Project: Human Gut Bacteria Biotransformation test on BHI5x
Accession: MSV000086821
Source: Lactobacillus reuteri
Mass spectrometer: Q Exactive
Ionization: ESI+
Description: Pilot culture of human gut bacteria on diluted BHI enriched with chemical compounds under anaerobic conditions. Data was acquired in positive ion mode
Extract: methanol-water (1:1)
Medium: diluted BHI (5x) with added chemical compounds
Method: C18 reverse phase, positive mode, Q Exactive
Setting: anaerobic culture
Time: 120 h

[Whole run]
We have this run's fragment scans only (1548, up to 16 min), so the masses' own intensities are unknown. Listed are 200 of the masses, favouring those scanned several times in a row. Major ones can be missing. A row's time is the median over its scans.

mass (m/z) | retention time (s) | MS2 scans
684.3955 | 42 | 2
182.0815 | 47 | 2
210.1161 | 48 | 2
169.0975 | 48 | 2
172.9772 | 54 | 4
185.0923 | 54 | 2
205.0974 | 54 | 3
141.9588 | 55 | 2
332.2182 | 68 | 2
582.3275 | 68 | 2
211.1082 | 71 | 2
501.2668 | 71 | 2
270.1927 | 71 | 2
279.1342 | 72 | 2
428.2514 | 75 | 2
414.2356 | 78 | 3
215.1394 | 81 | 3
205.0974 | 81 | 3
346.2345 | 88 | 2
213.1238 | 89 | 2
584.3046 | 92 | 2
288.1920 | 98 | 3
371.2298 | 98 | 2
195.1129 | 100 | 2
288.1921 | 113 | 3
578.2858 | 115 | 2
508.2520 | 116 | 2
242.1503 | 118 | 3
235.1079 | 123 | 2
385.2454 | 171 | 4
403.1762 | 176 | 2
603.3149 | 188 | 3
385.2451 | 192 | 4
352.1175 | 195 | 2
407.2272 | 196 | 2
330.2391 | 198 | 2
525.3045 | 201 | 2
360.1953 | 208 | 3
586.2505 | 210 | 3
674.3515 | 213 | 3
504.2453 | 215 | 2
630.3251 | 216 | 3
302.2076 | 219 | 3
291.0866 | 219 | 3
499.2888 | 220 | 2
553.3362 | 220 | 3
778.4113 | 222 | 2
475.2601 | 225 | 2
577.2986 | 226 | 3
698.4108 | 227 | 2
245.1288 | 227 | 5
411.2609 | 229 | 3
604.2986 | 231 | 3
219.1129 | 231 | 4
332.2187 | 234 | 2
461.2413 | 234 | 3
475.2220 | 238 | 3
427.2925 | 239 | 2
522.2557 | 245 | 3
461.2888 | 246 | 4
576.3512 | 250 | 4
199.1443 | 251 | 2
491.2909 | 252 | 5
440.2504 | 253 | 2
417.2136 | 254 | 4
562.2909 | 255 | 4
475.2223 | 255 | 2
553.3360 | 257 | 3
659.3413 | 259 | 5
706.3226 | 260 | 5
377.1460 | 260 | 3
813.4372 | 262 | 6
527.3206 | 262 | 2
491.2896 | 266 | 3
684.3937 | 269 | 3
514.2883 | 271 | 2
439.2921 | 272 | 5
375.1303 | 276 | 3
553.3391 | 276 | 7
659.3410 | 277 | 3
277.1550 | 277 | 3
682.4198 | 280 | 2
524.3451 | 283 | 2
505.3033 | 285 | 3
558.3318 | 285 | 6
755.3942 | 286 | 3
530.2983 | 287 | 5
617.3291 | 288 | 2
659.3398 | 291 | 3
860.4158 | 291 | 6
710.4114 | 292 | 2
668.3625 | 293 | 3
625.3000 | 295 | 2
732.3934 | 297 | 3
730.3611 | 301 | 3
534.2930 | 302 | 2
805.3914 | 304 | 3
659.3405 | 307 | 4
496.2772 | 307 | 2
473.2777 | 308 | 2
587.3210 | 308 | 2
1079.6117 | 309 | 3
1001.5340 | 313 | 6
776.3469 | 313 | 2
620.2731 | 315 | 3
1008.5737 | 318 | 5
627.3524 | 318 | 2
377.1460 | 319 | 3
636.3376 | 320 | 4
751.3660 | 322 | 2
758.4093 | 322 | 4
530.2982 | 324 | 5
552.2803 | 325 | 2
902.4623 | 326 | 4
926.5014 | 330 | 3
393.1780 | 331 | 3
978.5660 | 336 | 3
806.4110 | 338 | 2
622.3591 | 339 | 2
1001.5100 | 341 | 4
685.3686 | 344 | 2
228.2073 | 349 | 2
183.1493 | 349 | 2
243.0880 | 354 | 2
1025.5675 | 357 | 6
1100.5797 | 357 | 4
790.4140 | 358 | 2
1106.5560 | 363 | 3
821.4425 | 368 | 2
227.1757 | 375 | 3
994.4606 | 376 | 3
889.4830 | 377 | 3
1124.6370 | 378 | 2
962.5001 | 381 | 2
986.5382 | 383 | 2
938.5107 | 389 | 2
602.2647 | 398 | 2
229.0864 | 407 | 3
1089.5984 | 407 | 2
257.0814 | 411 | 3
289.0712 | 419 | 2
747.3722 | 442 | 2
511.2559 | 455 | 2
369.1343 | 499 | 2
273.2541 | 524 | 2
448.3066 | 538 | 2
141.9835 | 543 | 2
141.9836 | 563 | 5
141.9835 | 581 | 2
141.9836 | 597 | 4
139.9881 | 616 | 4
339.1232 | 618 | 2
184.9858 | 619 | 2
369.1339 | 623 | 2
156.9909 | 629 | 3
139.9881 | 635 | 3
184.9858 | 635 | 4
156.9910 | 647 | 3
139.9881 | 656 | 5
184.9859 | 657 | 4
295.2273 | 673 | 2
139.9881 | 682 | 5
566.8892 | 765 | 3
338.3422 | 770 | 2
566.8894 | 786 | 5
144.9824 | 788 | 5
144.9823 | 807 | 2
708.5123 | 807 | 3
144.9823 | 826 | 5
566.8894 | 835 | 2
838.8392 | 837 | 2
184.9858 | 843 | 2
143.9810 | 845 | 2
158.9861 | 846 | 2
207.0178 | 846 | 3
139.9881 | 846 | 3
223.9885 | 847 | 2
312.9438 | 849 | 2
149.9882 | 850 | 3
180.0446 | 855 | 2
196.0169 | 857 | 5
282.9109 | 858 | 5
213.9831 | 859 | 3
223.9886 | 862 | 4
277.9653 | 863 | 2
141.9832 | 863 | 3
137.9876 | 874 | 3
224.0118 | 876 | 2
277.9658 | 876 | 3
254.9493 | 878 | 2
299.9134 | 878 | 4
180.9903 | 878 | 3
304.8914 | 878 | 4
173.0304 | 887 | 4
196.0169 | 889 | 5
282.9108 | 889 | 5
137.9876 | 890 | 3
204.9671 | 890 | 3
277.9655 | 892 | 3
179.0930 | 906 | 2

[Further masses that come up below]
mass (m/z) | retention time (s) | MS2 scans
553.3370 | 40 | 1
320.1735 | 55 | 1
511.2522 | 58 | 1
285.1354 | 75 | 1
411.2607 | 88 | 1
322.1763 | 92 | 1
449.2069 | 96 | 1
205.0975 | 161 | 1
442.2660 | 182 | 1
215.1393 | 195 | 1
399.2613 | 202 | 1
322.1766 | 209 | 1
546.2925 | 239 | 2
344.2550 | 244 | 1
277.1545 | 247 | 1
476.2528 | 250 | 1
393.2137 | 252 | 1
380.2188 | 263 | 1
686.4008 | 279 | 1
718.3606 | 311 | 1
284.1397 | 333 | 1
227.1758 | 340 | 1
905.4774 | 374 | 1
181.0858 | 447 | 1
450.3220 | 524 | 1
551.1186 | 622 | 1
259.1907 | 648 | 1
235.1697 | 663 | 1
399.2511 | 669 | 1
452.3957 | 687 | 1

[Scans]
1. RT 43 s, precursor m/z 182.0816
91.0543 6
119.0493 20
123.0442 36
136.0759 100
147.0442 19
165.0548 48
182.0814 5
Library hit: Tyrosine; C9H11NO3; [M+H]+; NC(Cc1ccc(O)cc1)C(=O)O. Compound class: Organic acids and derivatives / Carboxylic acids and derivatives.
Fragment ions:
  182.0814: C9H12NO3+ (precursor)
  165.0548: C9H9O3+ loss of NH3
  147.0442: C9H7O2+ loss of H2O + NH3
  136.0759: C8H10NO+ loss of CH2O2
  123.0442: C7H7O2+ loss of C2H5NO
  119.0493: C8H7O+ loss of CH5NO2
  91.0543: C7H7+ loss of C2H5NO3

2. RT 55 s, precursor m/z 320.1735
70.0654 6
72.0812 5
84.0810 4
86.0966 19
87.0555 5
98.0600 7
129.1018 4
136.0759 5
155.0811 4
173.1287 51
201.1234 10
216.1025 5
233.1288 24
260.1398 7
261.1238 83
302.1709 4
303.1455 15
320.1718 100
[M+H]+ of C15H21N5O3; probably N=C(N)NCCCC1NC(=O)C(Cc2ccc(O)cc2)NC1=O or a near isomer. (p = 0.71).
Fragment ions:
  320.1718: C15H22N5O3+ (precursor)
  303.1455: C15H19N4O3+ loss of NH3
  261.1238: C14H17N2O3+ loss of CH5N3
  260.1398: C14H18N3O2+ loss of CH4N2O
  233.1288: C13H17N2O2+ loss of C2H5N3O
  216.1025: C13H14NO2+ loss of C2H8N4O
  201.1234: C9H17N2O3+ loss of C6H5N3
  173.1287: C8H17N2O2+ loss of C7H5N3O
  155.0811: C7H11N2O2+ loss of C8H11N3O
  136.0759: C8H10NO+ loss of C7H12N4O2
  129.1018: C6H13N2O+ loss of C9H9N3O2
  98.0600: C5H8NO+
  87.0555: C3H7N2O+
  86.0966: C5H12N+
  84.0810: C5H10N+
  72.0812: C4H10N+
  70.0654: C4H8N+

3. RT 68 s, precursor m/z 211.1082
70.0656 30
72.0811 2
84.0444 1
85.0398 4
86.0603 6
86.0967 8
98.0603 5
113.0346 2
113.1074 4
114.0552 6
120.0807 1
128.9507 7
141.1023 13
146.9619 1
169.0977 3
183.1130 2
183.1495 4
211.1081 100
Tentatively Cyclic-Pro-hyp, O=C1C2CC(O)CN2C(=O)C2CCCN12 or a related isomer (C10H14N2O3, [M+H]+). (p = 0.69). Class: Carboxylic acids and derivatives.
Fragment ions:
  211.1081: C10H15N2O3+ (precursor)
  183.1130: C9H15N2O2+ loss of CO
  169.0977: C8H13N2O2+ loss of C2H2O
  141.1023: C7H13N2O+ loss of C3H2O2
  114.0552: C5H8NO2+ loss of C5H7NO
  113.1074: C6H13N2+ loss of C4H2O3
  113.0346: C4H5N2O2+ loss of C6H10O
  98.0603: C5H8NO+ loss of C5H7NO2
  86.0967: C5H12N+ loss of C5H3NO3
  86.0603: C4H8NO+ loss of C6H7NO2
  85.0398: C3H5N2O+ loss of C7H10O2
  72.0811: C4H10N+ loss of C6H5NO3
  70.0656: C4H8N+ loss of C6H7NO3

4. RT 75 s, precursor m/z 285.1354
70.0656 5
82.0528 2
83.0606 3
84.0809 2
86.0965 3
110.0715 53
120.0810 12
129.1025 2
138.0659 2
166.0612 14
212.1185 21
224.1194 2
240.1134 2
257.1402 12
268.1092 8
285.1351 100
[M+H]+ of C15H16N4O2; probably CYCLO(-HIS-PHE), O=C1NC(Cc2cnc[nH]2)C(=O)NC1Cc1ccccc1 or a near isomer. (p = 0.71). Class: Carboxylic acids and derivatives.
Fragment ions:
  285.1351: C15H17N4O2+ (precursor)
  268.1092: C15H14N3O2+ loss of NH3
  257.1402: C14H17N4O+ loss of CO
  212.1185: C13H14N3+ loss of C2H3NO2
  166.0612: C7H8N3O2+ loss of C8H9N
  120.0810: C8H10N+ loss of C7H7N3O2
  110.0715: C5H8N3+ loss of C10H9NO2
  86.0965: C5H12N+ loss of C10H5N3O2
  83.0606: C4H7N2+
  70.0656: C4H8N+

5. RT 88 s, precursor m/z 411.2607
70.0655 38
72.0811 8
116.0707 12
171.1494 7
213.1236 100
[M+H]+ of C20H34N4O5; probably CC(C)C(N)C(=O)NC(C(=O)N1CCCC1C(=O)N1CCCC1C(=O)O)C(C)C or a near isomer. (p = 0.76). Class: Polypeptides.
Fragment ions:
  213.1236: C10H17N2O3+ loss of C10H18N2O2
  171.1494: C9H19N2O+
  116.0707: C5H10NO2+
  72.0811: C4H10N+
  70.0655: C4H8N+

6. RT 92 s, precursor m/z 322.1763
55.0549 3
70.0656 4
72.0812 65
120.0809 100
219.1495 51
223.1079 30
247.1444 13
[M+H]+ of C16H23N3O4; probably Val-Phe-Gly, CC(C)C(N)C(=O)NC(Cc1ccccc1)C(=O)NCC(=O)O or a near isomer. (p = 0.75). Class: Polypeptides.
Fragment ions:
  247.1444: C14H19N2O2+ loss of C2H5NO2
  223.1079: C11H15N2O3+ loss of C5H9NO
  219.1495: C13H19N2O+ loss of C3H5NO3
  120.0809: C8H10N+
  72.0812: C4H10N+

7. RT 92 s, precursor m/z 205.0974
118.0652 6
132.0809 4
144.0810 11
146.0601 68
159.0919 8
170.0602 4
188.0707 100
Putatively Tryptophan (C11H12N2O2, [M+H]+): NC(Cc1c[nH]c2ccccc12)C(=O)O The isomer O=C(O)CNCc1c[nH]c2ccccc12 fits about as well. (Indoles and derivatives).
Fragment ions:
  188.0707: C11H10NO2+ loss of NH3
  170.0602: C11H8NO+ loss of H2O + NH3
  159.0919: C10H11N2+ loss of CH2O2
  146.0601: C9H8NO+ loss of C2H5NO
  144.0810: C10H10N+ loss of CH3NO2
  132.0809: C9H10N+ loss of C2H3NO2
  118.0652: C8H8N+ loss of C3H5NO2

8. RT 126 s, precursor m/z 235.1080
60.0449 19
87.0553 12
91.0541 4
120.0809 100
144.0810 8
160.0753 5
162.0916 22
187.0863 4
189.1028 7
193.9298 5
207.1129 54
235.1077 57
Tentatively CYCLO(-PHE-SER), O=C1NC(Cc2ccccc2)C(=O)NC1CO or a related isomer (C12H14N2O3, [M+H]+). (p = 0.63). Class: Carboxylic acids and derivatives.
Fragment ions:
  235.1077: C12H15N2O3+ (precursor)
  207.1129: C11H15N2O2+ loss of CO
  189.1028: C11H13N2O+ loss of CH2O2
  162.0916: C10H12NO+ loss of C2H3NO2
  160.0753: C10H10NO+ loss of C2H5NO2
  144.0810: C10H10N+ loss of C2H5NO3
  120.0809: C8H10N+ loss of C4H5NO3
  91.0541: C7H7+ loss of C5H8N2O3
  87.0553: C3H7N2O+ loss of C9H8O2
  60.0449: C2H6NO+ loss of C10H9NO2

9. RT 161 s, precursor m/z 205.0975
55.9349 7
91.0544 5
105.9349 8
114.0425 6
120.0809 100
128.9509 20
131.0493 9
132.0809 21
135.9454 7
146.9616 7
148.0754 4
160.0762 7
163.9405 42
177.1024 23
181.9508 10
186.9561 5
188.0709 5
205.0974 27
Tentatively O=C1CNC(=O)C(Cc2ccccc2)N1 or a related isomer (C11H12N2O2, [M+H]+). (p = 0.55). Class: Carboxylic acids and derivatives.
Fragment ions:
  205.0974: C11H13N2O2+ (precursor)
  188.0709: C11H10NO2+ loss of NH3
  177.1024: C10H13N2O+ loss of CO
  160.0762: C10H10NO+ loss of CH3NO
  148.0754: C9H10NO+ loss of C2H3NO
  132.0809: C9H10N+ loss of C2H3NO2
  131.0493: C9H7O+ loss of C2H6N2O
  120.0809: C8H10N+ loss of C3H3NO2
  91.0544: C7H7+ loss of C4H6N2O2

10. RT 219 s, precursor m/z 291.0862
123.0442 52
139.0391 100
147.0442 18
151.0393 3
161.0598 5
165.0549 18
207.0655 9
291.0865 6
Putatively epicatechin (C15H14O6, [M+H]+): Oc1cc(O)c2c(c1)OC(c1ccc(O)c(O)c1)C(O)C2 The spectrum does not separate it from 3`,4,4`,5,7-Pentahydroxyflavan (Oc1cc(O)c2c(c1)OC(c1ccc(O)c(O)c1)CC2O). Belongs to Flavonoids.
Fragment ions:
  291.0865: C15H15O6+ (precursor)
  207.0655: C11H11O4+ loss of C4H4O2
  165.0549: C9H9O3+ loss of C6H6O3
  161.0598: C10H9O2+ loss of C5H6O4
  151.0393: C8H7O3+ loss of C7H8O3
  147.0442: C9H7O2+ loss of C6H8O4
  139.0391: C7H7O3+ loss of C8H8O3
  123.0442: C7H7O2+ loss of C8H8O4

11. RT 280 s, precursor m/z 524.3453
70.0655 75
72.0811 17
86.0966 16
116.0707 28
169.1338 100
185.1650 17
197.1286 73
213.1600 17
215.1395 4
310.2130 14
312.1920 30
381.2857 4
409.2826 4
Tentatively CC(C)CC(NC(=O)C(N)C(C)C)C(=O)N1CCCC1C(=O)NC(C(=O)N1CCCC1C(=O)O)C(C)C or a related isomer (C26H45N5O6, [M+H]+). (p = 0.61). Class: Polypeptides.
Fragment ions:
  381.2857: C20H37N4O3+ loss of C6H9NO3
  312.1920: C15H26N3O4+
  310.2130: C16H28N3O3+
  215.1395: C10H19N2O3+
  213.1600: C11H21N2O2+
  197.1286: C10H17N2O2+
  185.1650: C10H21N2O+
  169.1338: C9H17N2O+
  116.0707: C5H10NO2+
  86.0966: C5H12N+
  72.0811: C4H10N+
  70.0655: C4H8N+

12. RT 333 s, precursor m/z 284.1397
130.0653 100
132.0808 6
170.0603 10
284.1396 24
[M+H]+, C16H17N3O2, O=C1NC(Cc2c[nH]c3ccccc23)C(=O)N2CCCC12, cyclo(L-Trp-L-Pro) [level 2]. (Carboxylic acids and derivatives).
Fragment ions:
  284.1396: C16H18N3O2+ (precursor)
  170.0603: C11H8NO+ loss of C5H10N2O
  132.0808: C9H10N+ from *Cc1c[nH]c2ccccc12
  130.0653: C9H8N+ indolylmethyl (quinolinium)

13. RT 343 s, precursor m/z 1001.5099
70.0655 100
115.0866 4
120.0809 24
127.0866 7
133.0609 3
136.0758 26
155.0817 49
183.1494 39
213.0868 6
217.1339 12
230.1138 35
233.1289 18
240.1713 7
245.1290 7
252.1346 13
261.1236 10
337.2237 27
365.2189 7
Tentatively CCC(C)C(NC(=O)C1CCCN1C(=O)CNC(=O)C1CCCN1C(=O)C(Cc1ccccc1)NC(=O)C1CCCN1C(=O)C(N)Cc1ccc(O)cc1)C(=O)N1CCCC1C(=O)NC(CC(N)=O)C(=O)O or a related isomer (C50H68N10O12, [M+H]+). (p = 0.51).
Fragment ions:
  365.2189: C18H29N4O4+
  337.2237: C17H29N4O3+
  261.1236: C14H17N2O3+
  252.1346: C12H18N3O3+
  245.1290: C14H17N2O2+
  240.1713: C12H22N3O2+
  233.1289: C13H17N2O2+
  230.1138: C9H16N3O4+
  217.1339: C13H17N2O+
  213.0868: C9H13N2O4+
  183.1494: C10H19N2O+
  155.0817: C7H11N2O2+
  136.0758: C8H10NO+
  127.0866: C6H11N2O+
  120.0809: C8H10N+
  115.0866: C5H11N2O+
  70.0655: C4H8N+
Candidates for C50H68N10O12 [M+H]+, with the chance of each:
  CCC(C)C(NC(=O)C1CCCN1C(=O)CNC(=O)C1CCCN1C(=O)C(Cc1ccccc1)NC(=O)C1CCCN1C(=O)C(N)Cc1ccc(O)cc1)C(=O)N1CCCC1C(=O)NC(CC(N)=O)C(=O)O, p=0.41
  something else, p=0.59

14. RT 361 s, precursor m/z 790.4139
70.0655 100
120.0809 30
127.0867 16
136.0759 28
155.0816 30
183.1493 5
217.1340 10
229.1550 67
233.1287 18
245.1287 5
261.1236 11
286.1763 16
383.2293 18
Tentatively CCC(C)C(NC(=O)C1CCCN1C(=O)CNC(=O)C1CCCN1C(=O)C(Cc1ccccc1)NC(=O)C1CCCN1C(=O)C(N)Cc1ccc(O)cc1)C(=O)O or a related isomer (C41H55N7O9, [M+H]+). (p = 0.70).
Fragment ions:
  286.1763: C13H24N3O4+
  261.1236: C14H17N2O3+
  245.1287: C14H17N2O2+
  233.1287: C13H17N2O2+
  229.1550: C11H21N2O3+
  217.1340: C13H17N2O+
  183.1493: C10H19N2O+
  155.0816: C7H11N2O2+
  136.0759: C8H10NO+
  127.0867: C6H11N2O+
  120.0809: C8H10N+
  70.0655: C4H8N+

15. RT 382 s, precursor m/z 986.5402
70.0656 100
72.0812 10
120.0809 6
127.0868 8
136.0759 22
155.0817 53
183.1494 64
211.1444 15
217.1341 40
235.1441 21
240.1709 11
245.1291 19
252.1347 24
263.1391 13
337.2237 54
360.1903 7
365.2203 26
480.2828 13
Tentatively CCC(C)C(NC(=O)C1CCCN1C(=O)CNC(=O)C1CCCN1C(=O)C(Cc1ccccc1)NC(=O)C1CCCN1C(=O)C(Cc1ccc(O)cc1)NC(=O)C(N)C(C)C)C(=O)N1CCCC1C(=O)O or a related isomer (C51H71N9O11, [M+H]+). (p = 0.52).
Fragment ions:
  365.2203: C19H25N8+
  360.1903: C15H22N9O2+
  337.2237: C17H29N4O3+
  263.1391: C14H19N2O3+
  252.1347: C12H18N3O3+
  245.1291: C14H17N2O2+
  240.1709: C12H22N3O2+
  235.1441: C13H19N2O2+
  217.1341: C13H17N2O+
  211.1444: C11H19N2O2+
  183.1494: C10H19N2O+
  155.0817: C7H11N2O2+
  136.0759: C8H10NO+
  127.0868: C6H11N2O+
  120.0809: C8H10N+
  72.0812: C4H10N+
  70.0656: C4H8N+
Candidates for C51H71N9O11 [M+H]+, with the chance of each:
  CCC(C)C(NC(=O)C1CCCN1C(=O)CNC(=O)C1CCCN1C(=O)C(Cc1ccccc1)NC(=O)C1CCCN1C(=O)C(Cc1ccc(O)cc1)NC(=O)C(N)C(C)C)C(=O)N1CCCC1C(=O)O, p=0.35
  something else, p=0.65

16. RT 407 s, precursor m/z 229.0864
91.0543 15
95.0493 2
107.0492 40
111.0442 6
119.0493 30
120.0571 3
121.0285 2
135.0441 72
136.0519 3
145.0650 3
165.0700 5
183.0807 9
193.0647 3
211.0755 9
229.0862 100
[M+H]+ of C14H12O3, probably O=C1C=C(C=Cc2ccc(O)cc2)C=C(O)C1. (p = 0.75). Class: Stilbenes.
Fragment ions:
  229.0862: C14H13O3+ (precursor)
  211.0755: C14H11O2+ loss of H2O
  183.0807: C13H11O+ loss of CH2O2
  165.0700: C13H9+ loss of CH2O2 + H2O
  145.0650: C10H9O+ loss of C4H4O2
  135.0441: C8H7O2+ from *C=CC1=CC(=O)CC(O)=C1
  119.0493: C8H7O+ from *C=Cc1ccc(O)cc1
  111.0442: C6H7O2+ from *C1=CC(=O)CC(O)=C1
  107.0492: C7H7O+ loss of C7H6O2
  91.0543: C7H7+ benzyl/tropylium
Candidates for C14H12O3 [M+H]+, with the chance of each:
  O=C1C=C(C=Cc2ccc(O)cc2)C=C(O)C1, p=0.75
  something else, p=0.25

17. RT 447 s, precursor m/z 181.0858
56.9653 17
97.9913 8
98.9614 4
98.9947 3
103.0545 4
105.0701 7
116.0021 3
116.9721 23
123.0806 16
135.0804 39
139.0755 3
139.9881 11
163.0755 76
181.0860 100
Tentative: 1-acetyl-2,4-dimethoxybenzene (C10H12O3, [M+H]+), COc1ccc(C(C)=O)c(OC)c1, or a close isomer. (Organic oxygen compounds / Organooxygen compounds).
Fragment ions:
  181.0860: C10H13O3+ (precursor)
  163.0755: C10H11O2+ loss of H2O
  139.0755: C8H11O2+ loss of C2H2O
  135.0804: C9H11O+ loss of CH2O2
  105.0701: C8H9+ loss of C2H4O3
  103.0545: C8H7+ loss of C2H6O3

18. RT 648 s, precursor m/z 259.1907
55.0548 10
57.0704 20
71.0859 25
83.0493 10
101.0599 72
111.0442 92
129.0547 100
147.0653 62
[M+H]+ of C14H26O4; probably Mono(2-ethylhexyl) adipate, CCCCC(CC)COC(=O)CCCCC(=O)O or a near isomer. (p = 0.83). Class: Fatty Acyls.
Fragment ions:
  147.0653: C6H11O4+ loss of C8H16
  129.0547: C6H9O3+ loss of C8H18O
  111.0442: C6H7O2+
  101.0599: C5H9O2+ loss of C9H18O2
  83.0493: C5H7O+ loss of C9H20O3
  71.0859: C5H11+ loss of C9H16O4
  57.0704: C4H9+
  55.0548: C4H7+
Candidates for C14H26O4 [M+H]+, with the chance of each:
  Mono(2-ethylhexyl) adipate, CCCCC(CC)COC(=O)CCCCC(=O)O, p=0.40
  Diisobutyl adipate, CC(C)COC(=O)CCCCC(=O)OCC(C)C, p=0.04
  something else, p=0.56

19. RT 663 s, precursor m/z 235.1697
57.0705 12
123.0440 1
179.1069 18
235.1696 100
[M+H]+ of C15H22O2, probably 3,5-Ditert-butyl-4-hydroxybenzaldehyde, CC(C)(C)c1cc(C=O)cc(C(C)(C)C)c1O. (p = 0.88).
Fragment ions:
  235.1696: C15H23O2+ (precursor)
  179.1069: C11H15O2+ from *c1cc(C=O)cc(C(C)(C)C)c1O
  57.0705: C4H9+ from *C(C)(C)C
Candidates for C15H22O2 [M+H]+, with the chance of each:
  3,5-Ditert-butyl-4-hydroxybenzaldehyde, CC(C)(C)c1cc(C=O)cc(C(C)(C)C)c1O, p=0.88
  3,5-Di-tert-butylsalicylaldehyde, CC(C)(C)c1cc(C=O)c(O)c(C(C)(C)C)c1, p=0.06
  something else, p=0.06

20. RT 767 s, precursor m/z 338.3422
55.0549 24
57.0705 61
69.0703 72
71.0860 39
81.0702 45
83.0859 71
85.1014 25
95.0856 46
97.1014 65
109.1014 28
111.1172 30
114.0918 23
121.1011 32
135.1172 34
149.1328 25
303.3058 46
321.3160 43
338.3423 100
Lipid FA 22:1 amide (C22H43NO, [M+H]+), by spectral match. Compound class: fatty acid amide.
Fragment ions:
  338.3423: C22H44NO+ (precursor)
  321.3160: C22H41O+ loss of NH3
  303.3058: C22H39+ loss of H2O + NH3
  149.1328: C11H17+
  135.1172: C10H15+
  121.1011: C9H13+
  114.0918: C6H12NO+
  111.1172: C8H15+
  109.1014: C8H13+
  97.1014: C7H13+
  95.0856: C7H11+
  85.1014: C6H13+
  83.0859: C6H11+
  81.0702: C6H9+
  71.0860: C5H11+
  69.0703: C5H9+
  57.0705: C4H9+
  55.0549: C4H7+

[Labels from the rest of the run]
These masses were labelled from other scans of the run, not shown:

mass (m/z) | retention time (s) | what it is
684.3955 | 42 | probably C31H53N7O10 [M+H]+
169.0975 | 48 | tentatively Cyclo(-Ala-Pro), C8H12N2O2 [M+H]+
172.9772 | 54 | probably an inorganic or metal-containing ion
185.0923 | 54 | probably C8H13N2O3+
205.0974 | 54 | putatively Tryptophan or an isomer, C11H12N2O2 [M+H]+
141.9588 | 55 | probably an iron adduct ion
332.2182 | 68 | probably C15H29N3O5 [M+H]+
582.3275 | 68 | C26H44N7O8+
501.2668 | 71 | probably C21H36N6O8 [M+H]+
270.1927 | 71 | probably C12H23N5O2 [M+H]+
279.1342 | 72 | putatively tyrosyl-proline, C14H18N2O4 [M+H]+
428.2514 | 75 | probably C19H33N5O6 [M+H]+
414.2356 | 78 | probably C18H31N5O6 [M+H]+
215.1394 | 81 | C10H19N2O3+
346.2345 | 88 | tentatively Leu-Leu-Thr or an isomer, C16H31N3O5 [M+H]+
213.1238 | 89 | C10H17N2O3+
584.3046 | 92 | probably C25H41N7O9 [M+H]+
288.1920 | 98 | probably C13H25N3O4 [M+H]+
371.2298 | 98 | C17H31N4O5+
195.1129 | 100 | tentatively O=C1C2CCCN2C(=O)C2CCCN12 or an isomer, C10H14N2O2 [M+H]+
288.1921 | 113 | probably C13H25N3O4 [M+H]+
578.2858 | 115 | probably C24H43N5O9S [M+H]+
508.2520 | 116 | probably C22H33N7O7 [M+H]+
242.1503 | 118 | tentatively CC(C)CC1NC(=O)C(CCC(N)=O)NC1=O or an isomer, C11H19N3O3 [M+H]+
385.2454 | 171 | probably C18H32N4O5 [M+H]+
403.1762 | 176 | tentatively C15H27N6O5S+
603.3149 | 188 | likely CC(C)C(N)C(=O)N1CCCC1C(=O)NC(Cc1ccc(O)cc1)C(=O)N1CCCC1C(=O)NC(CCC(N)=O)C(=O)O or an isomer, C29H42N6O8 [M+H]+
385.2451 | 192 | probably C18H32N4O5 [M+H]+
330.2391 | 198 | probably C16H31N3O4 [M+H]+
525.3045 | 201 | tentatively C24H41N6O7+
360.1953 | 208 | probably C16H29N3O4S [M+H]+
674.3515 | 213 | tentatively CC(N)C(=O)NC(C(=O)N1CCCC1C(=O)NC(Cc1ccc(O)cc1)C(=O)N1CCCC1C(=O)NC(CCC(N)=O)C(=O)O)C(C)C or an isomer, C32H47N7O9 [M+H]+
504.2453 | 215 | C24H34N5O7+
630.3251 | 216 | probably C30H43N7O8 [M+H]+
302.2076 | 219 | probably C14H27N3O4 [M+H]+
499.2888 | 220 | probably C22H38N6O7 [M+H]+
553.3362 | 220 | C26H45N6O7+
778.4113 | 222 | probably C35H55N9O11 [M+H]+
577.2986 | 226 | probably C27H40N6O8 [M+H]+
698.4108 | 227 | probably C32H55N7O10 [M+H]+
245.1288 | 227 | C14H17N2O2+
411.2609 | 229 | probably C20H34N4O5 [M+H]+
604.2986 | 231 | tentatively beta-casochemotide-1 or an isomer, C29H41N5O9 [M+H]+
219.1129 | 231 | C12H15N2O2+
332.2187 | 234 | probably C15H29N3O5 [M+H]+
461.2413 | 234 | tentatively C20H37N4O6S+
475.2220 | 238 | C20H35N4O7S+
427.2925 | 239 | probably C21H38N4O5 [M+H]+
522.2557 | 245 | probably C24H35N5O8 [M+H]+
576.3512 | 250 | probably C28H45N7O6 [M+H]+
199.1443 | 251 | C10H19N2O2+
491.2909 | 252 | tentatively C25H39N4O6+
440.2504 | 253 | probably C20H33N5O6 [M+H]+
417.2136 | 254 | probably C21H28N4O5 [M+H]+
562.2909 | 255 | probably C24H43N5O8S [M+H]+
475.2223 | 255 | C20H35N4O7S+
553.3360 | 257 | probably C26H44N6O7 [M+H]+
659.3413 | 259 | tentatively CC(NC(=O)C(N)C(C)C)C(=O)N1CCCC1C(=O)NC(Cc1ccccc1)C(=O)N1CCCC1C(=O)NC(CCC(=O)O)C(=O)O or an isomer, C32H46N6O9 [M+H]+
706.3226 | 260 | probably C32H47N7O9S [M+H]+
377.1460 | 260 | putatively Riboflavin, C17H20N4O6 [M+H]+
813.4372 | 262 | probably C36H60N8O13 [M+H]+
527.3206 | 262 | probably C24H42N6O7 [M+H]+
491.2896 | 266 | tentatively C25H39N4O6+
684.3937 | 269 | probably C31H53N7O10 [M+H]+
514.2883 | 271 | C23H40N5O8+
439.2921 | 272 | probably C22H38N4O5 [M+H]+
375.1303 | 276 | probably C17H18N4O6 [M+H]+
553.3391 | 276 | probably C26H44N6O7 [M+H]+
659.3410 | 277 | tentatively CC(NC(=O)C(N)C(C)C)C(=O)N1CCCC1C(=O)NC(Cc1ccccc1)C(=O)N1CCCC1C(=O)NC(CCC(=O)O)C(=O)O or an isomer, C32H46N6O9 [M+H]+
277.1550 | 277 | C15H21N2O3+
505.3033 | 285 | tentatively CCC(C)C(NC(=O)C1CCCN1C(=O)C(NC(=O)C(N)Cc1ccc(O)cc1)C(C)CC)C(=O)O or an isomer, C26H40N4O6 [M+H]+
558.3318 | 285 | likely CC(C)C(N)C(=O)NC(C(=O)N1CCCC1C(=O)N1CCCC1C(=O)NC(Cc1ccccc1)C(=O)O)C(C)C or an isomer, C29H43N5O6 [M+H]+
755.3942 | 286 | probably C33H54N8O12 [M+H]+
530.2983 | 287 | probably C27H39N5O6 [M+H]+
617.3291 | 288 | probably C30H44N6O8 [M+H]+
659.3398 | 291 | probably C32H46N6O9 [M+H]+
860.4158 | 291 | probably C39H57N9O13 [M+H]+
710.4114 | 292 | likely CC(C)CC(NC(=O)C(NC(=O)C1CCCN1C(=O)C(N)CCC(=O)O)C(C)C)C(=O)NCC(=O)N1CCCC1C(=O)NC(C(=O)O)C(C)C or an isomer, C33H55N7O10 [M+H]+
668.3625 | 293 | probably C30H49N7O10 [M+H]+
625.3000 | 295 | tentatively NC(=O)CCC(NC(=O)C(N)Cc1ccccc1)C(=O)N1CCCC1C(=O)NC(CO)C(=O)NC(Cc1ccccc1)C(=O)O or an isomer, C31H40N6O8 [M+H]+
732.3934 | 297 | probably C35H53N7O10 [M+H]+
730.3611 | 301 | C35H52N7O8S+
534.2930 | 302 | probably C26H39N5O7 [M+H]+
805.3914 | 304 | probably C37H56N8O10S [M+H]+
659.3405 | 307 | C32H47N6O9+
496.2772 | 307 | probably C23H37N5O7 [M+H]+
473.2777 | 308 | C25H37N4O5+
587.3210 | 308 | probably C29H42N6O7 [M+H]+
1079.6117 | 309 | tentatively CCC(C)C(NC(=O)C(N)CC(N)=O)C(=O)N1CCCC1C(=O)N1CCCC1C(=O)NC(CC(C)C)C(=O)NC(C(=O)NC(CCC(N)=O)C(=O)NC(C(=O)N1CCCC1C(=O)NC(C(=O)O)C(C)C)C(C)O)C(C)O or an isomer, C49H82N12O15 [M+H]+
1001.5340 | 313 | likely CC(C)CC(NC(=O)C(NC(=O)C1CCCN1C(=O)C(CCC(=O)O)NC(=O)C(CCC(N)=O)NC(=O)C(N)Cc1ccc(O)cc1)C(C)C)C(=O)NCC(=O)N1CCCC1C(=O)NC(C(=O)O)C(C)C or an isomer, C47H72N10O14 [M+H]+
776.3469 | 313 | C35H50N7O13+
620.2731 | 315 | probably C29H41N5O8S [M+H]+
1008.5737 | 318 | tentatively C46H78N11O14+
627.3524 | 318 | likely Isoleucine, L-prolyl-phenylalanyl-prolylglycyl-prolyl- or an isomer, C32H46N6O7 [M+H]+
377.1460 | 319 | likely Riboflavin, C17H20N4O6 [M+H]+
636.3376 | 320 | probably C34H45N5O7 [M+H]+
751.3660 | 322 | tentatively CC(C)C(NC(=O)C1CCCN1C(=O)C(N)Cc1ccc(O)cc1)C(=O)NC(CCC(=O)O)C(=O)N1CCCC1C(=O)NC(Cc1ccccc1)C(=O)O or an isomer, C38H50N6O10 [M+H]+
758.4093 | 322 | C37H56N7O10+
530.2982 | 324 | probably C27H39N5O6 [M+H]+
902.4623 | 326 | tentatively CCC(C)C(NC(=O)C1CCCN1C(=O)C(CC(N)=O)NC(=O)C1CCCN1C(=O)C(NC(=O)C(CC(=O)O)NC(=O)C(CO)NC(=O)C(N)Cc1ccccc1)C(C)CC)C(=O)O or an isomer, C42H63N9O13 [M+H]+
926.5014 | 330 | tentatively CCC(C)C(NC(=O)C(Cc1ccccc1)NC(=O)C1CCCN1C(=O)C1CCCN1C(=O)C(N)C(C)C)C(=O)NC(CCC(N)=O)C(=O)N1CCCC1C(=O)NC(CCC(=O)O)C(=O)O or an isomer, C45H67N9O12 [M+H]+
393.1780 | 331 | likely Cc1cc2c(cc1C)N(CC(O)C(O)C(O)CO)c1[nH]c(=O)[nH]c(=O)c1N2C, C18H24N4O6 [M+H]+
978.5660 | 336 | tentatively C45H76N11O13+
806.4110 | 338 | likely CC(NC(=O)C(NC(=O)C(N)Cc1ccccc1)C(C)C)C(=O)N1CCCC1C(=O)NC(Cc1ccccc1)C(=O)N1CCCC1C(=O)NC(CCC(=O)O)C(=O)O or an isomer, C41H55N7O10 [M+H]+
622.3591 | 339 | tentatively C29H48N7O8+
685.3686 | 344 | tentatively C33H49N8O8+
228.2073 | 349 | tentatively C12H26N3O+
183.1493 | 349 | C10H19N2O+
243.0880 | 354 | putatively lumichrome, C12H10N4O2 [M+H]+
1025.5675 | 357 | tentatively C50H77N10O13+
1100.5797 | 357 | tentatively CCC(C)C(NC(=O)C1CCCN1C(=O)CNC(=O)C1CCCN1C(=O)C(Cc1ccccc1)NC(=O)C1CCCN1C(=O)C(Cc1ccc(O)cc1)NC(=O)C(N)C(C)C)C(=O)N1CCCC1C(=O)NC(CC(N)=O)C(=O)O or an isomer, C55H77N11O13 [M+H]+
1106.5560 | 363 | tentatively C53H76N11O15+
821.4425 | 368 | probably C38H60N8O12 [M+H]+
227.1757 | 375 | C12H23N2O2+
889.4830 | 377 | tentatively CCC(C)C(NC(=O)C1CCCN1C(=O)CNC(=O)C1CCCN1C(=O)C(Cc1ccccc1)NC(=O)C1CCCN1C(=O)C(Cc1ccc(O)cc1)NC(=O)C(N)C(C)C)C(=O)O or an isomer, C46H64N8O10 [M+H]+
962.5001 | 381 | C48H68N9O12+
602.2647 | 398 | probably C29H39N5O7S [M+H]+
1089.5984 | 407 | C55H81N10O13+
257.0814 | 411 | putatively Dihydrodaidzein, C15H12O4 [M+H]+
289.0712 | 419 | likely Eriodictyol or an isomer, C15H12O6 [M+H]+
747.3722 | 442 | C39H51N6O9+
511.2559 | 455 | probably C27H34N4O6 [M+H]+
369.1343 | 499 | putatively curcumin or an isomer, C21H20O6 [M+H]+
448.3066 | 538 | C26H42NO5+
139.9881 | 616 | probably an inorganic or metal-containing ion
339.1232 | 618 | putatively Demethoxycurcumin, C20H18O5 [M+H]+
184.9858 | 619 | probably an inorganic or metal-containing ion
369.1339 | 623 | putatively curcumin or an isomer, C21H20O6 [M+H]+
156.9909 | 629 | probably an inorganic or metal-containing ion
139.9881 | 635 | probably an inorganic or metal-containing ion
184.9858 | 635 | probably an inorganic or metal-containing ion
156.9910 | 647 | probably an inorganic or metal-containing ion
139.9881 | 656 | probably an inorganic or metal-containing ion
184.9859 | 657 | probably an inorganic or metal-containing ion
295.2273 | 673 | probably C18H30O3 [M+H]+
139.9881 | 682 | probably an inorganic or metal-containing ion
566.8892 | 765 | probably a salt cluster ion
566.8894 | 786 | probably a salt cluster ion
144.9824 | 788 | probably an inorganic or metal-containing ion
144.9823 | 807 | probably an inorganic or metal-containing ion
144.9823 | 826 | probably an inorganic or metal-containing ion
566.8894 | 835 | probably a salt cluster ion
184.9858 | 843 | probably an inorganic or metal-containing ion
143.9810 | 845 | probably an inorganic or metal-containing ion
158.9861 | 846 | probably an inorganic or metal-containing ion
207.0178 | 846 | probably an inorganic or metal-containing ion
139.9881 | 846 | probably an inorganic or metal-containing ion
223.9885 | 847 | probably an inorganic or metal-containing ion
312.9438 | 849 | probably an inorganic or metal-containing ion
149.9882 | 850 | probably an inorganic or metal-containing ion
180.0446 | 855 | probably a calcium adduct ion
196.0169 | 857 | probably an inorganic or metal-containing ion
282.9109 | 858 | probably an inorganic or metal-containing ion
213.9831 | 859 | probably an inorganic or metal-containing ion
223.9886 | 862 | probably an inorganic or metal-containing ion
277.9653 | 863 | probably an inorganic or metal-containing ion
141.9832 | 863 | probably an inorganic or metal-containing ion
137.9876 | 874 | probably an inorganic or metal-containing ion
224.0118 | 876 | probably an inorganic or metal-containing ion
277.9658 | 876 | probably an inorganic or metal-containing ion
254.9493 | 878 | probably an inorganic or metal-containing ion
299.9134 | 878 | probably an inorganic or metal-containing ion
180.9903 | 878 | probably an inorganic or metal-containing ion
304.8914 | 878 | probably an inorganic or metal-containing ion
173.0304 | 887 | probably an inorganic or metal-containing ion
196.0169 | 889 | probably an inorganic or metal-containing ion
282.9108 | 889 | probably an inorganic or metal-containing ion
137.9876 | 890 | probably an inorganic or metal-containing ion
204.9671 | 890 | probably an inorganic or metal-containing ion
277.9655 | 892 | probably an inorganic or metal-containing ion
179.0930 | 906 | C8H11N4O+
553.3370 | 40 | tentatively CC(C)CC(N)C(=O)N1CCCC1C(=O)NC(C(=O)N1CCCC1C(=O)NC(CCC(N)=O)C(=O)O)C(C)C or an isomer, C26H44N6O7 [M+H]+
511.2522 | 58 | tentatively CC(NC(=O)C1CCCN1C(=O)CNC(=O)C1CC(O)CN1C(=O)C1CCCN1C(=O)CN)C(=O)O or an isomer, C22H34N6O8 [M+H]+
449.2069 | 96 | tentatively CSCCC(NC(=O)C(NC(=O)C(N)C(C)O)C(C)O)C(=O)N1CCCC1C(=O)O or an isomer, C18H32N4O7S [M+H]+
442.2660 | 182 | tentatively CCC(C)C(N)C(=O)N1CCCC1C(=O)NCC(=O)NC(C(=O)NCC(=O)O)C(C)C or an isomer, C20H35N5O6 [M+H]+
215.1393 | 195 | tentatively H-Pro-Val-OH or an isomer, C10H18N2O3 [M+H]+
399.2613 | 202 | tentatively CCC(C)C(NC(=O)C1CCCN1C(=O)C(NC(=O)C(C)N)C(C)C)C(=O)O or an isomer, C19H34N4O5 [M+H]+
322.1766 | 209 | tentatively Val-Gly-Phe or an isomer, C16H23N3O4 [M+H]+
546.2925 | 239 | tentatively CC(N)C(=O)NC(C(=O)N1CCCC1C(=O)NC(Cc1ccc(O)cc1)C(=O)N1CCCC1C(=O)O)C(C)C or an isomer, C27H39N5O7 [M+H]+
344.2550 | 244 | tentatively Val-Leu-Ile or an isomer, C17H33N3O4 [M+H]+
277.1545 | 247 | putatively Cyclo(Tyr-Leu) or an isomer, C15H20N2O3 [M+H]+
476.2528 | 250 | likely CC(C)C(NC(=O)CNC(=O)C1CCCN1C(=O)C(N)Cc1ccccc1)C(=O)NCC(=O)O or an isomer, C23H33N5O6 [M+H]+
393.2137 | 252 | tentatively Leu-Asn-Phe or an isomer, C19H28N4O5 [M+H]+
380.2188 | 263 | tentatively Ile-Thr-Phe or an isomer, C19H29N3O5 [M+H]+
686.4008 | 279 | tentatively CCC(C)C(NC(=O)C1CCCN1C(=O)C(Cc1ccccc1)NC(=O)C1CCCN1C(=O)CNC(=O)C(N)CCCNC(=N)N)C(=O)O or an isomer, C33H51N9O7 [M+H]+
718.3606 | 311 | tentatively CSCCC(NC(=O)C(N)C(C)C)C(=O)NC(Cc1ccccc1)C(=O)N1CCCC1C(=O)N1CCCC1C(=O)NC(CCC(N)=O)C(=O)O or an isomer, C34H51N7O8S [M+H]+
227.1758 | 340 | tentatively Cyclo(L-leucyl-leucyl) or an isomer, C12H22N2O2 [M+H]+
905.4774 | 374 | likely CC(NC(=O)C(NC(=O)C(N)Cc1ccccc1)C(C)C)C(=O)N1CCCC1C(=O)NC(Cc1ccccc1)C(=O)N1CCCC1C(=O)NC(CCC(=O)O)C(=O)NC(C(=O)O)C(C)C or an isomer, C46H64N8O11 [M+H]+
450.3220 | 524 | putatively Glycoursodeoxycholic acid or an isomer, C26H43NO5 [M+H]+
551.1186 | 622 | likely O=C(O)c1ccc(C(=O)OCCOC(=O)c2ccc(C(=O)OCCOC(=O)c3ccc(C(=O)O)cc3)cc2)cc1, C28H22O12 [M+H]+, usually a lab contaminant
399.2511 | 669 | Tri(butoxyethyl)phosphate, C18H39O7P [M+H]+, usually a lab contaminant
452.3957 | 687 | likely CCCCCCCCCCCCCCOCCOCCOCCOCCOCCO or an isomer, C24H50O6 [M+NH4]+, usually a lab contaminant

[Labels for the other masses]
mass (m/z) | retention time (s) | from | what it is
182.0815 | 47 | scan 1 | putatively Tyrosine, C9H11NO3 [M+H]+
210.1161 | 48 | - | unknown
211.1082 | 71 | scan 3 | tentatively Cyclic-Pro-hyp or an isomer, C10H14N2O3 [M+H]+
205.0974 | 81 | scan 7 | putatively Tryptophan or an isomer, C11H12N2O2 [M+H]+
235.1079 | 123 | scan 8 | tentatively CYCLO(-PHE-SER) or an isomer, C12H14N2O3 [M+H]+
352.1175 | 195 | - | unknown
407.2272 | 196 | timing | probably [M+Na]+ of the molecule that gives 385.2451 (C18H32N4O5)
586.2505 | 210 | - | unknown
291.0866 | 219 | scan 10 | putatively epicatechin or an isomer, C15H14O6 [M+H]+
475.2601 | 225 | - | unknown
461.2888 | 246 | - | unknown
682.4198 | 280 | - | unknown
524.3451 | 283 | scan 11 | tentatively CC(C)CC(NC(=O)C(N)C(C)C)C(=O)N1CCCC1C(=O)NC(C(=O)N1CCCC1C(=O)O)C(C)C or an isomer, C26H45N5O6 [M+H]+
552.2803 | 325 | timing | probably [M+Na]+ of the molecule that gives 530.2982 (C27H39N5O6)
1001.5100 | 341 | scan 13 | tentatively CCC(C)C(NC(=O)C1CCCN1C(=O)CNC(=O)C1CCCN1C(=O)C(Cc1ccccc1)NC(=O)C1CCCN1C(=O)C(N)Cc1ccc(O)cc1)C(=O)N1CCCC1C(=O)NC(CC(N)=O)C(=O)O or an isomer, C50H68N10O12 [M+H]+
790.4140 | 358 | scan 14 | tentatively CCC(C)C(NC(=O)C1CCCN1C(=O)CNC(=O)C1CCCN1C(=O)C(Cc1ccccc1)NC(=O)C1CCCN1C(=O)C(N)Cc1ccc(O)cc1)C(=O)O or an isomer, C41H55N7O9 [M+H]+
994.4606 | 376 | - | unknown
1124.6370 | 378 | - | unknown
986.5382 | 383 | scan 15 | tentatively CCC(C)C(NC(=O)C1CCCN1C(=O)CNC(=O)C1CCCN1C(=O)C(Cc1ccccc1)NC(=O)C1CCCN1C(=O)C(Cc1ccc(O)cc1)NC(=O)C(N)C(C)C)C(=O)N1CCCC1C(=O)O or an isomer, C51H71N9O11 [M+H]+
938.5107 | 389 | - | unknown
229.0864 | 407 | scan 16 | likely O=C1C=C(C=Cc2ccc(O)cc2)C=C(O)C1, C14H12O3 [M+H]+
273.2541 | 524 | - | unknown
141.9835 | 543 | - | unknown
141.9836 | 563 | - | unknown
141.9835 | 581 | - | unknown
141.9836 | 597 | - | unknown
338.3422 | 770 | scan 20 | putatively FA 22:1 amide, C22H43NO [M+H]+, usually a lab contaminant
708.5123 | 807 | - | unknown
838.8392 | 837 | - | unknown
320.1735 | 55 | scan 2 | likely N=C(N)NCCCC1NC(=O)C(Cc2ccc(O)cc2)NC1=O or an isomer, C15H21N5O3 [M+H]+
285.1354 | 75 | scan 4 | likely CYCLO(-HIS-PHE) or an isomer, C15H16N4O2 [M+H]+
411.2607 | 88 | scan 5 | likely CC(C)C(N)C(=O)NC(C(=O)N1CCCC1C(=O)N1CCCC1C(=O)O)C(C)C or an isomer, C20H34N4O5 [M+H]+
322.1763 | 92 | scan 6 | likely Val-Phe-Gly or an isomer, C16H23N3O4 [M+H]+
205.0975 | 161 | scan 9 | tentatively O=C1CNC(=O)C(Cc2ccccc2)N1 or an isomer, C11H12N2O2 [M+H]+
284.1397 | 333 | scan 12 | putatively cyclo(L-Trp-L-Pro), C16H17N3O2 [M+H]+
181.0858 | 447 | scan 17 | tentatively 1-acetyl-2,4-dimethoxybenzene or an isomer, C10H12O3 [M+H]+
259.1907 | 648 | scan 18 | likely Mono(2-ethylhexyl) adipate or an isomer, C14H26O4 [M+H]+, usually a lab contaminant
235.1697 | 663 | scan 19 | likely 3,5-Ditert-butyl-4-hydroxybenzaldehyde, C15H22O2 [M+H]+, usually a lab contaminant

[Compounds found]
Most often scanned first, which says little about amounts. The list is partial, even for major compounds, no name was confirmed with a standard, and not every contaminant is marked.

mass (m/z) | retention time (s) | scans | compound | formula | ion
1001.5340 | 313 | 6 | likely CC(C)CC(NC(=O)C(NC(=O)C1CCCN1C(=O)C(CCC(=O)O)NC(=O)C(CCC(N)=O)NC(=O)C(N)Cc1ccc(O)cc1)C(C)C)C(=O)NCC(=O)N1CCCC1C(=O)NC(C(=O)O)C(C)C or an isomer | C47H72N10O14 | [M+H]+
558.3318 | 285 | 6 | likely CC(C)C(N)C(=O)NC(C(=O)N1CCCC1C(=O)N1CCCC1C(=O)NC(Cc1ccccc1)C(=O)O)C(C)C or an isomer | C29H43N5O6 | [M+H]+
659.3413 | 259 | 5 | tentatively CC(NC(=O)C(N)C(C)C)C(=O)N1CCCC1C(=O)NC(Cc1ccccc1)C(=O)N1CCCC1C(=O)NC(CCC(=O)O)C(=O)O or an isomer | C32H46N6O9 | [M+H]+
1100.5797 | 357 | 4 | tentatively CCC(C)C(NC(=O)C1CCCN1C(=O)CNC(=O)C1CCCN1C(=O)C(Cc1ccccc1)NC(=O)C1CCCN1C(=O)C(Cc1ccc(O)cc1)NC(=O)C(N)C(C)C)C(=O)N1CCCC1C(=O)NC(CC(N)=O)C(=O)O or an isomer | C55H77N11O13 | [M+H]+
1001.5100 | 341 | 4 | tentatively CCC(C)C(NC(=O)C1CCCN1C(=O)CNC(=O)C1CCCN1C(=O)C(Cc1ccccc1)NC(=O)C1CCCN1C(=O)C(N)Cc1ccc(O)cc1)C(=O)N1CCCC1C(=O)NC(CC(N)=O)C(=O)O or an isomer | C50H68N10O12 | [M+H]+
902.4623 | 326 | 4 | tentatively CCC(C)C(NC(=O)C1CCCN1C(=O)C(CC(N)=O)NC(=O)C1CCCN1C(=O)C(NC(=O)C(CC(=O)O)NC(=O)C(CO)NC(=O)C(N)Cc1ccccc1)C(C)CC)C(=O)O or an isomer | C42H63N9O13 | [M+H]+
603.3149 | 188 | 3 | likely CC(C)C(N)C(=O)N1CCCC1C(=O)NC(Cc1ccc(O)cc1)C(=O)N1CCCC1C(=O)NC(CCC(N)=O)C(=O)O or an isomer | C29H42N6O8 | [M+H]+
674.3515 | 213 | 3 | tentatively CC(N)C(=O)NC(C(=O)N1CCCC1C(=O)NC(Cc1ccc(O)cc1)C(=O)N1CCCC1C(=O)NC(CCC(N)=O)C(=O)O)C(C)C or an isomer | C32H47N7O9 | [M+H]+
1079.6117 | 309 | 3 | tentatively CCC(C)C(NC(=O)C(N)CC(N)=O)C(=O)N1CCCC1C(=O)N1CCCC1C(=O)NC(CC(C)C)C(=O)NC(C(=O)NC(CCC(N)=O)C(=O)NC(C(=O)N1CCCC1C(=O)NC(C(=O)O)C(C)C)C(C)O)C(C)O or an isomer | C49H82N12O15 | [M+H]+
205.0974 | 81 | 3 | putatively Tryptophan or an isomer | C11H12N2O2 | [M+H]+
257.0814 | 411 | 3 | putatively Dihydrodaidzein | C15H12O4 | [M+H]+
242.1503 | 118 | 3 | tentatively CC(C)CC1NC(=O)C(CCC(N)=O)NC1=O or an isomer | C11H19N3O3 | [M+H]+
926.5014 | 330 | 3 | tentatively CCC(C)C(NC(=O)C(Cc1ccccc1)NC(=O)C1CCCN1C(=O)C1CCCN1C(=O)C(N)C(C)C)C(=O)NC(CCC(N)=O)C(=O)N1CCCC1C(=O)NC(CCC(=O)O)C(=O)O or an isomer | C45H67N9O12 | [M+H]+
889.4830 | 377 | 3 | tentatively CCC(C)C(NC(=O)C1CCCN1C(=O)CNC(=O)C1CCCN1C(=O)C(Cc1ccccc1)NC(=O)C1CCCN1C(=O)C(Cc1ccc(O)cc1)NC(=O)C(N)C(C)C)C(=O)O or an isomer | C46H64N8O10 | [M+H]+
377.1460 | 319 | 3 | likely Riboflavin | C17H20N4O6 | [M+H]+
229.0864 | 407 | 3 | likely O=C1C=C(C=Cc2ccc(O)cc2)C=C(O)C1 | C14H12O3 | [M+H]+
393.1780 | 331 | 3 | likely Cc1cc2c(cc1C)N(CC(O)C(O)C(O)CO)c1[nH]c(=O)[nH]c(=O)c1N2C | C18H24N4O6 | [M+H]+
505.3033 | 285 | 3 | tentatively CCC(C)C(NC(=O)C1CCCN1C(=O)C(NC(=O)C(N)Cc1ccc(O)cc1)C(C)CC)C(=O)O or an isomer | C26H40N4O6 | [M+H]+
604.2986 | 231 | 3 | tentatively beta-casochemotide-1 or an isomer | C29H41N5O9 | [M+H]+
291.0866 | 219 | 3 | putatively epicatechin or an isomer | C15H14O6 | [M+H]+
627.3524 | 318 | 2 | likely Isoleucine, L-prolyl-phenylalanyl-prolylglycyl-prolyl- or an isomer | C32H46N6O7 | [M+H]+
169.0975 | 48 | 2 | tentatively Cyclo(-Ala-Pro) | C8H12N2O2 | [M+H]+
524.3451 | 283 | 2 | tentatively CC(C)CC(NC(=O)C(N)C(C)C)C(=O)N1CCCC1C(=O)NC(C(=O)N1CCCC1C(=O)O)C(C)C or an isomer | C26H45N5O6 | [M+H]+
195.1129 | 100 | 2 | tentatively O=C1C2CCCN2C(=O)C2CCCN12 or an isomer | C10H14N2O2 | [M+H]+
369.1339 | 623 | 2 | putatively curcumin or an isomer | C21H20O6 | [M+H]+
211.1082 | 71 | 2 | tentatively Cyclic-Pro-hyp or an isomer | C10H14N2O3 | [M+H]+
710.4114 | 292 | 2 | likely CC(C)CC(NC(=O)C(NC(=O)C1CCCN1C(=O)C(N)CCC(=O)O)C(C)C)C(=O)NCC(=O)N1CCCC1C(=O)NC(C(=O)O)C(C)C or an isomer | C33H55N7O10 | [M+H]+
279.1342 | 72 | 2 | putatively tyrosyl-proline | C14H18N2O4 | [M+H]+
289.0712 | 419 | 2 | likely Eriodictyol or an isomer | C15H12O6 | [M+H]+
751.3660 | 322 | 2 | tentatively CC(C)C(NC(=O)C1CCCN1C(=O)C(N)Cc1ccc(O)cc1)C(=O)NC(CCC(=O)O)C(=O)N1CCCC1C(=O)NC(Cc1ccccc1)C(=O)O or an isomer | C38H50N6O10 | [M+H]+
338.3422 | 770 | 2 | putatively FA 22:1 amide, usually a lab contaminant | C22H43NO | [M+H]+
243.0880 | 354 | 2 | putatively lumichrome | C12H10N4O2 | [M+H]+
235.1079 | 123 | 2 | tentatively CYCLO(-PHE-SER) or an isomer | C12H14N2O3 | [M+H]+
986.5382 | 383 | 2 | tentatively CCC(C)C(NC(=O)C1CCCN1C(=O)CNC(=O)C1CCCN1C(=O)C(Cc1ccccc1)NC(=O)C1CCCN1C(=O)C(Cc1ccc(O)cc1)NC(=O)C(N)C(C)C)C(=O)N1CCCC1C(=O)O or an isomer | C51H71N9O11 | [M+H]+
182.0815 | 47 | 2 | putatively Tyrosine | C9H11NO3 | [M+H]+
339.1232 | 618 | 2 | putatively Demethoxycurcumin | C20H18O5 | [M+H]+
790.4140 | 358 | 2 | tentatively CCC(C)C(NC(=O)C1CCCN1C(=O)CNC(=O)C1CCCN1C(=O)C(Cc1ccccc1)NC(=O)C1CCCN1C(=O)C(N)Cc1ccc(O)cc1)C(=O)O or an isomer | C41H55N7O9 | [M+H]+
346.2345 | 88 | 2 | tentatively Leu-Leu-Thr or an isomer | C16H31N3O5 | [M+H]+
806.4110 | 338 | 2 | likely CC(NC(=O)C(NC(=O)C(N)Cc1ccccc1)C(C)C)C(=O)N1CCCC1C(=O)NC(Cc1ccccc1)C(=O)N1CCCC1C(=O)NC(CCC(=O)O)C(=O)O or an isomer | C41H55N7O10 | [M+H]+
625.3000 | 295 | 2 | tentatively NC(=O)CCC(NC(=O)C(N)Cc1ccccc1)C(=O)N1CCCC1C(=O)NC(CO)C(=O)NC(Cc1ccccc1)C(=O)O or an isomer | C31H40N6O8 | [M+H]+
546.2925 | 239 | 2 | tentatively CC(N)C(=O)NC(C(=O)N1CCCC1C(=O)NC(Cc1ccc(O)cc1)C(=O)N1CCCC1C(=O)O)C(C)C or an isomer | C27H39N5O7 | [M+H]+
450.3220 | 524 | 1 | putatively Glycoursodeoxycholic acid or an isomer | C26H43NO5 | [M+H]+
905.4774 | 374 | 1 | likely CC(NC(=O)C(NC(=O)C(N)Cc1ccccc1)C(C)C)C(=O)N1CCCC1C(=O)NC(Cc1ccccc1)C(=O)N1CCCC1C(=O)NC(CCC(=O)O)C(=O)NC(C(=O)O)C(C)C or an isomer | C46H64N8O11 | [M+H]+
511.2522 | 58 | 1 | tentatively CC(NC(=O)C1CCCN1C(=O)CNC(=O)C1CC(O)CN1C(=O)C1CCCN1C(=O)CN)C(=O)O or an isomer | C22H34N6O8 | [M+H]+
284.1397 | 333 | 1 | putatively cyclo(L-Trp-L-Pro) | C16H17N3O2 | [M+H]+
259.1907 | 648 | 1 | likely Mono(2-ethylhexyl) adipate or an isomer, usually a lab contaminant | C14H26O4 | [M+H]+
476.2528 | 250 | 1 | likely CC(C)C(NC(=O)CNC(=O)C1CCCN1C(=O)C(N)Cc1ccccc1)C(=O)NCC(=O)O or an isomer | C23H33N5O6 | [M+H]+
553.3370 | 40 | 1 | tentatively CC(C)CC(N)C(=O)N1CCCC1C(=O)NC(C(=O)N1CCCC1C(=O)NC(CCC(N)=O)C(=O)O)C(C)C or an isomer | C26H44N6O7 | [M+H]+
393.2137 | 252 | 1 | tentatively Leu-Asn-Phe or an isomer | C19H28N4O5 | [M+H]+
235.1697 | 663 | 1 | likely 3,5-Ditert-butyl-4-hydroxybenzaldehyde, usually a lab contaminant | C15H22O2 | [M+H]+
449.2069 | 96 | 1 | tentatively CSCCC(NC(=O)C(NC(=O)C(N)C(C)O)C(C)O)C(=O)N1CCCC1C(=O)O or an isomer | C18H32N4O7S | [M+H]+
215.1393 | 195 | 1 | tentatively H-Pro-Val-OH or an isomer | C10H18N2O3 | [M+H]+
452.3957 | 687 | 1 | likely CCCCCCCCCCCCCCOCCOCCOCCOCCOCCO or an isomer, usually a lab contaminant | C24H50O6 | [M+NH4]+
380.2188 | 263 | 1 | tentatively Ile-Thr-Phe or an isomer | C19H29N3O5 | [M+H]+
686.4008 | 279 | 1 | tentatively CCC(C)C(NC(=O)C1CCCN1C(=O)C(Cc1ccccc1)NC(=O)C1CCCN1C(=O)CNC(=O)C(N)CCCNC(=N)N)C(=O)O or an isomer | C33H51N9O7 | [M+H]+
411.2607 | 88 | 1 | likely CC(C)C(N)C(=O)NC(C(=O)N1CCCC1C(=O)N1CCCC1C(=O)O)C(C)C or an isomer | C20H34N4O5 | [M+H]+
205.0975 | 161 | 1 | tentatively O=C1CNC(=O)C(Cc2ccccc2)N1 or an isomer | C11H12N2O2 | [M+H]+
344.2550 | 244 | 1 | tentatively Val-Leu-Ile or an isomer | C17H33N3O4 | [M+H]+
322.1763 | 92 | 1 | likely Val-Phe-Gly or an isomer | C16H23N3O4 | [M+H]+
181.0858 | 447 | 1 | tentatively 1-acetyl-2,4-dimethoxybenzene or an isomer | C10H12O3 | [M+H]+
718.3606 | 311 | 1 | tentatively CSCCC(NC(=O)C(N)C(C)C)C(=O)NC(Cc1ccccc1)C(=O)N1CCCC1C(=O)N1CCCC1C(=O)NC(CCC(N)=O)C(=O)O or an isomer | C34H51N7O8S | [M+H]+
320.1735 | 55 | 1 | likely N=C(N)NCCCC1NC(=O)C(Cc2ccc(O)cc2)NC1=O or an isomer | C15H21N5O3 | [M+H]+
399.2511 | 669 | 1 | Tri(butoxyethyl)phosphate, usually a lab contaminant | C18H39O7P | [M+H]+
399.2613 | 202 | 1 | tentatively CCC(C)C(NC(=O)C1CCCN1C(=O)C(NC(=O)C(C)N)C(C)C)C(=O)O or an isomer | C19H34N4O5 | [M+H]+
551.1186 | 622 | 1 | likely O=C(O)c1ccc(C(=O)OCCOC(=O)c2ccc(C(=O)OCCOC(=O)c3ccc(C(=O)O)cc3)cc2)cc1, usually a lab contaminant | C28H22O12 | [M+H]+
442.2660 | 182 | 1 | tentatively CCC(C)C(N)C(=O)N1CCCC1C(=O)NCC(=O)NC(C(=O)NCC(=O)O)C(C)C or an isomer | C20H35N5O6 | [M+H]+
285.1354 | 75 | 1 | likely CYCLO(-HIS-PHE) or an isomer | C15H16N4O2 | [M+H]+
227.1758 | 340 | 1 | tentatively Cyclo(L-leucyl-leucyl) or an isomer | C12H22N2O2 | [M+H]+
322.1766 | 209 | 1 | tentatively Val-Gly-Phe or an isomer | C16H23N3O4 | [M+H]+
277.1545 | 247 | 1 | putatively Cyclo(Tyr-Leu) or an isomer | C15H20N2O3 | [M+H]+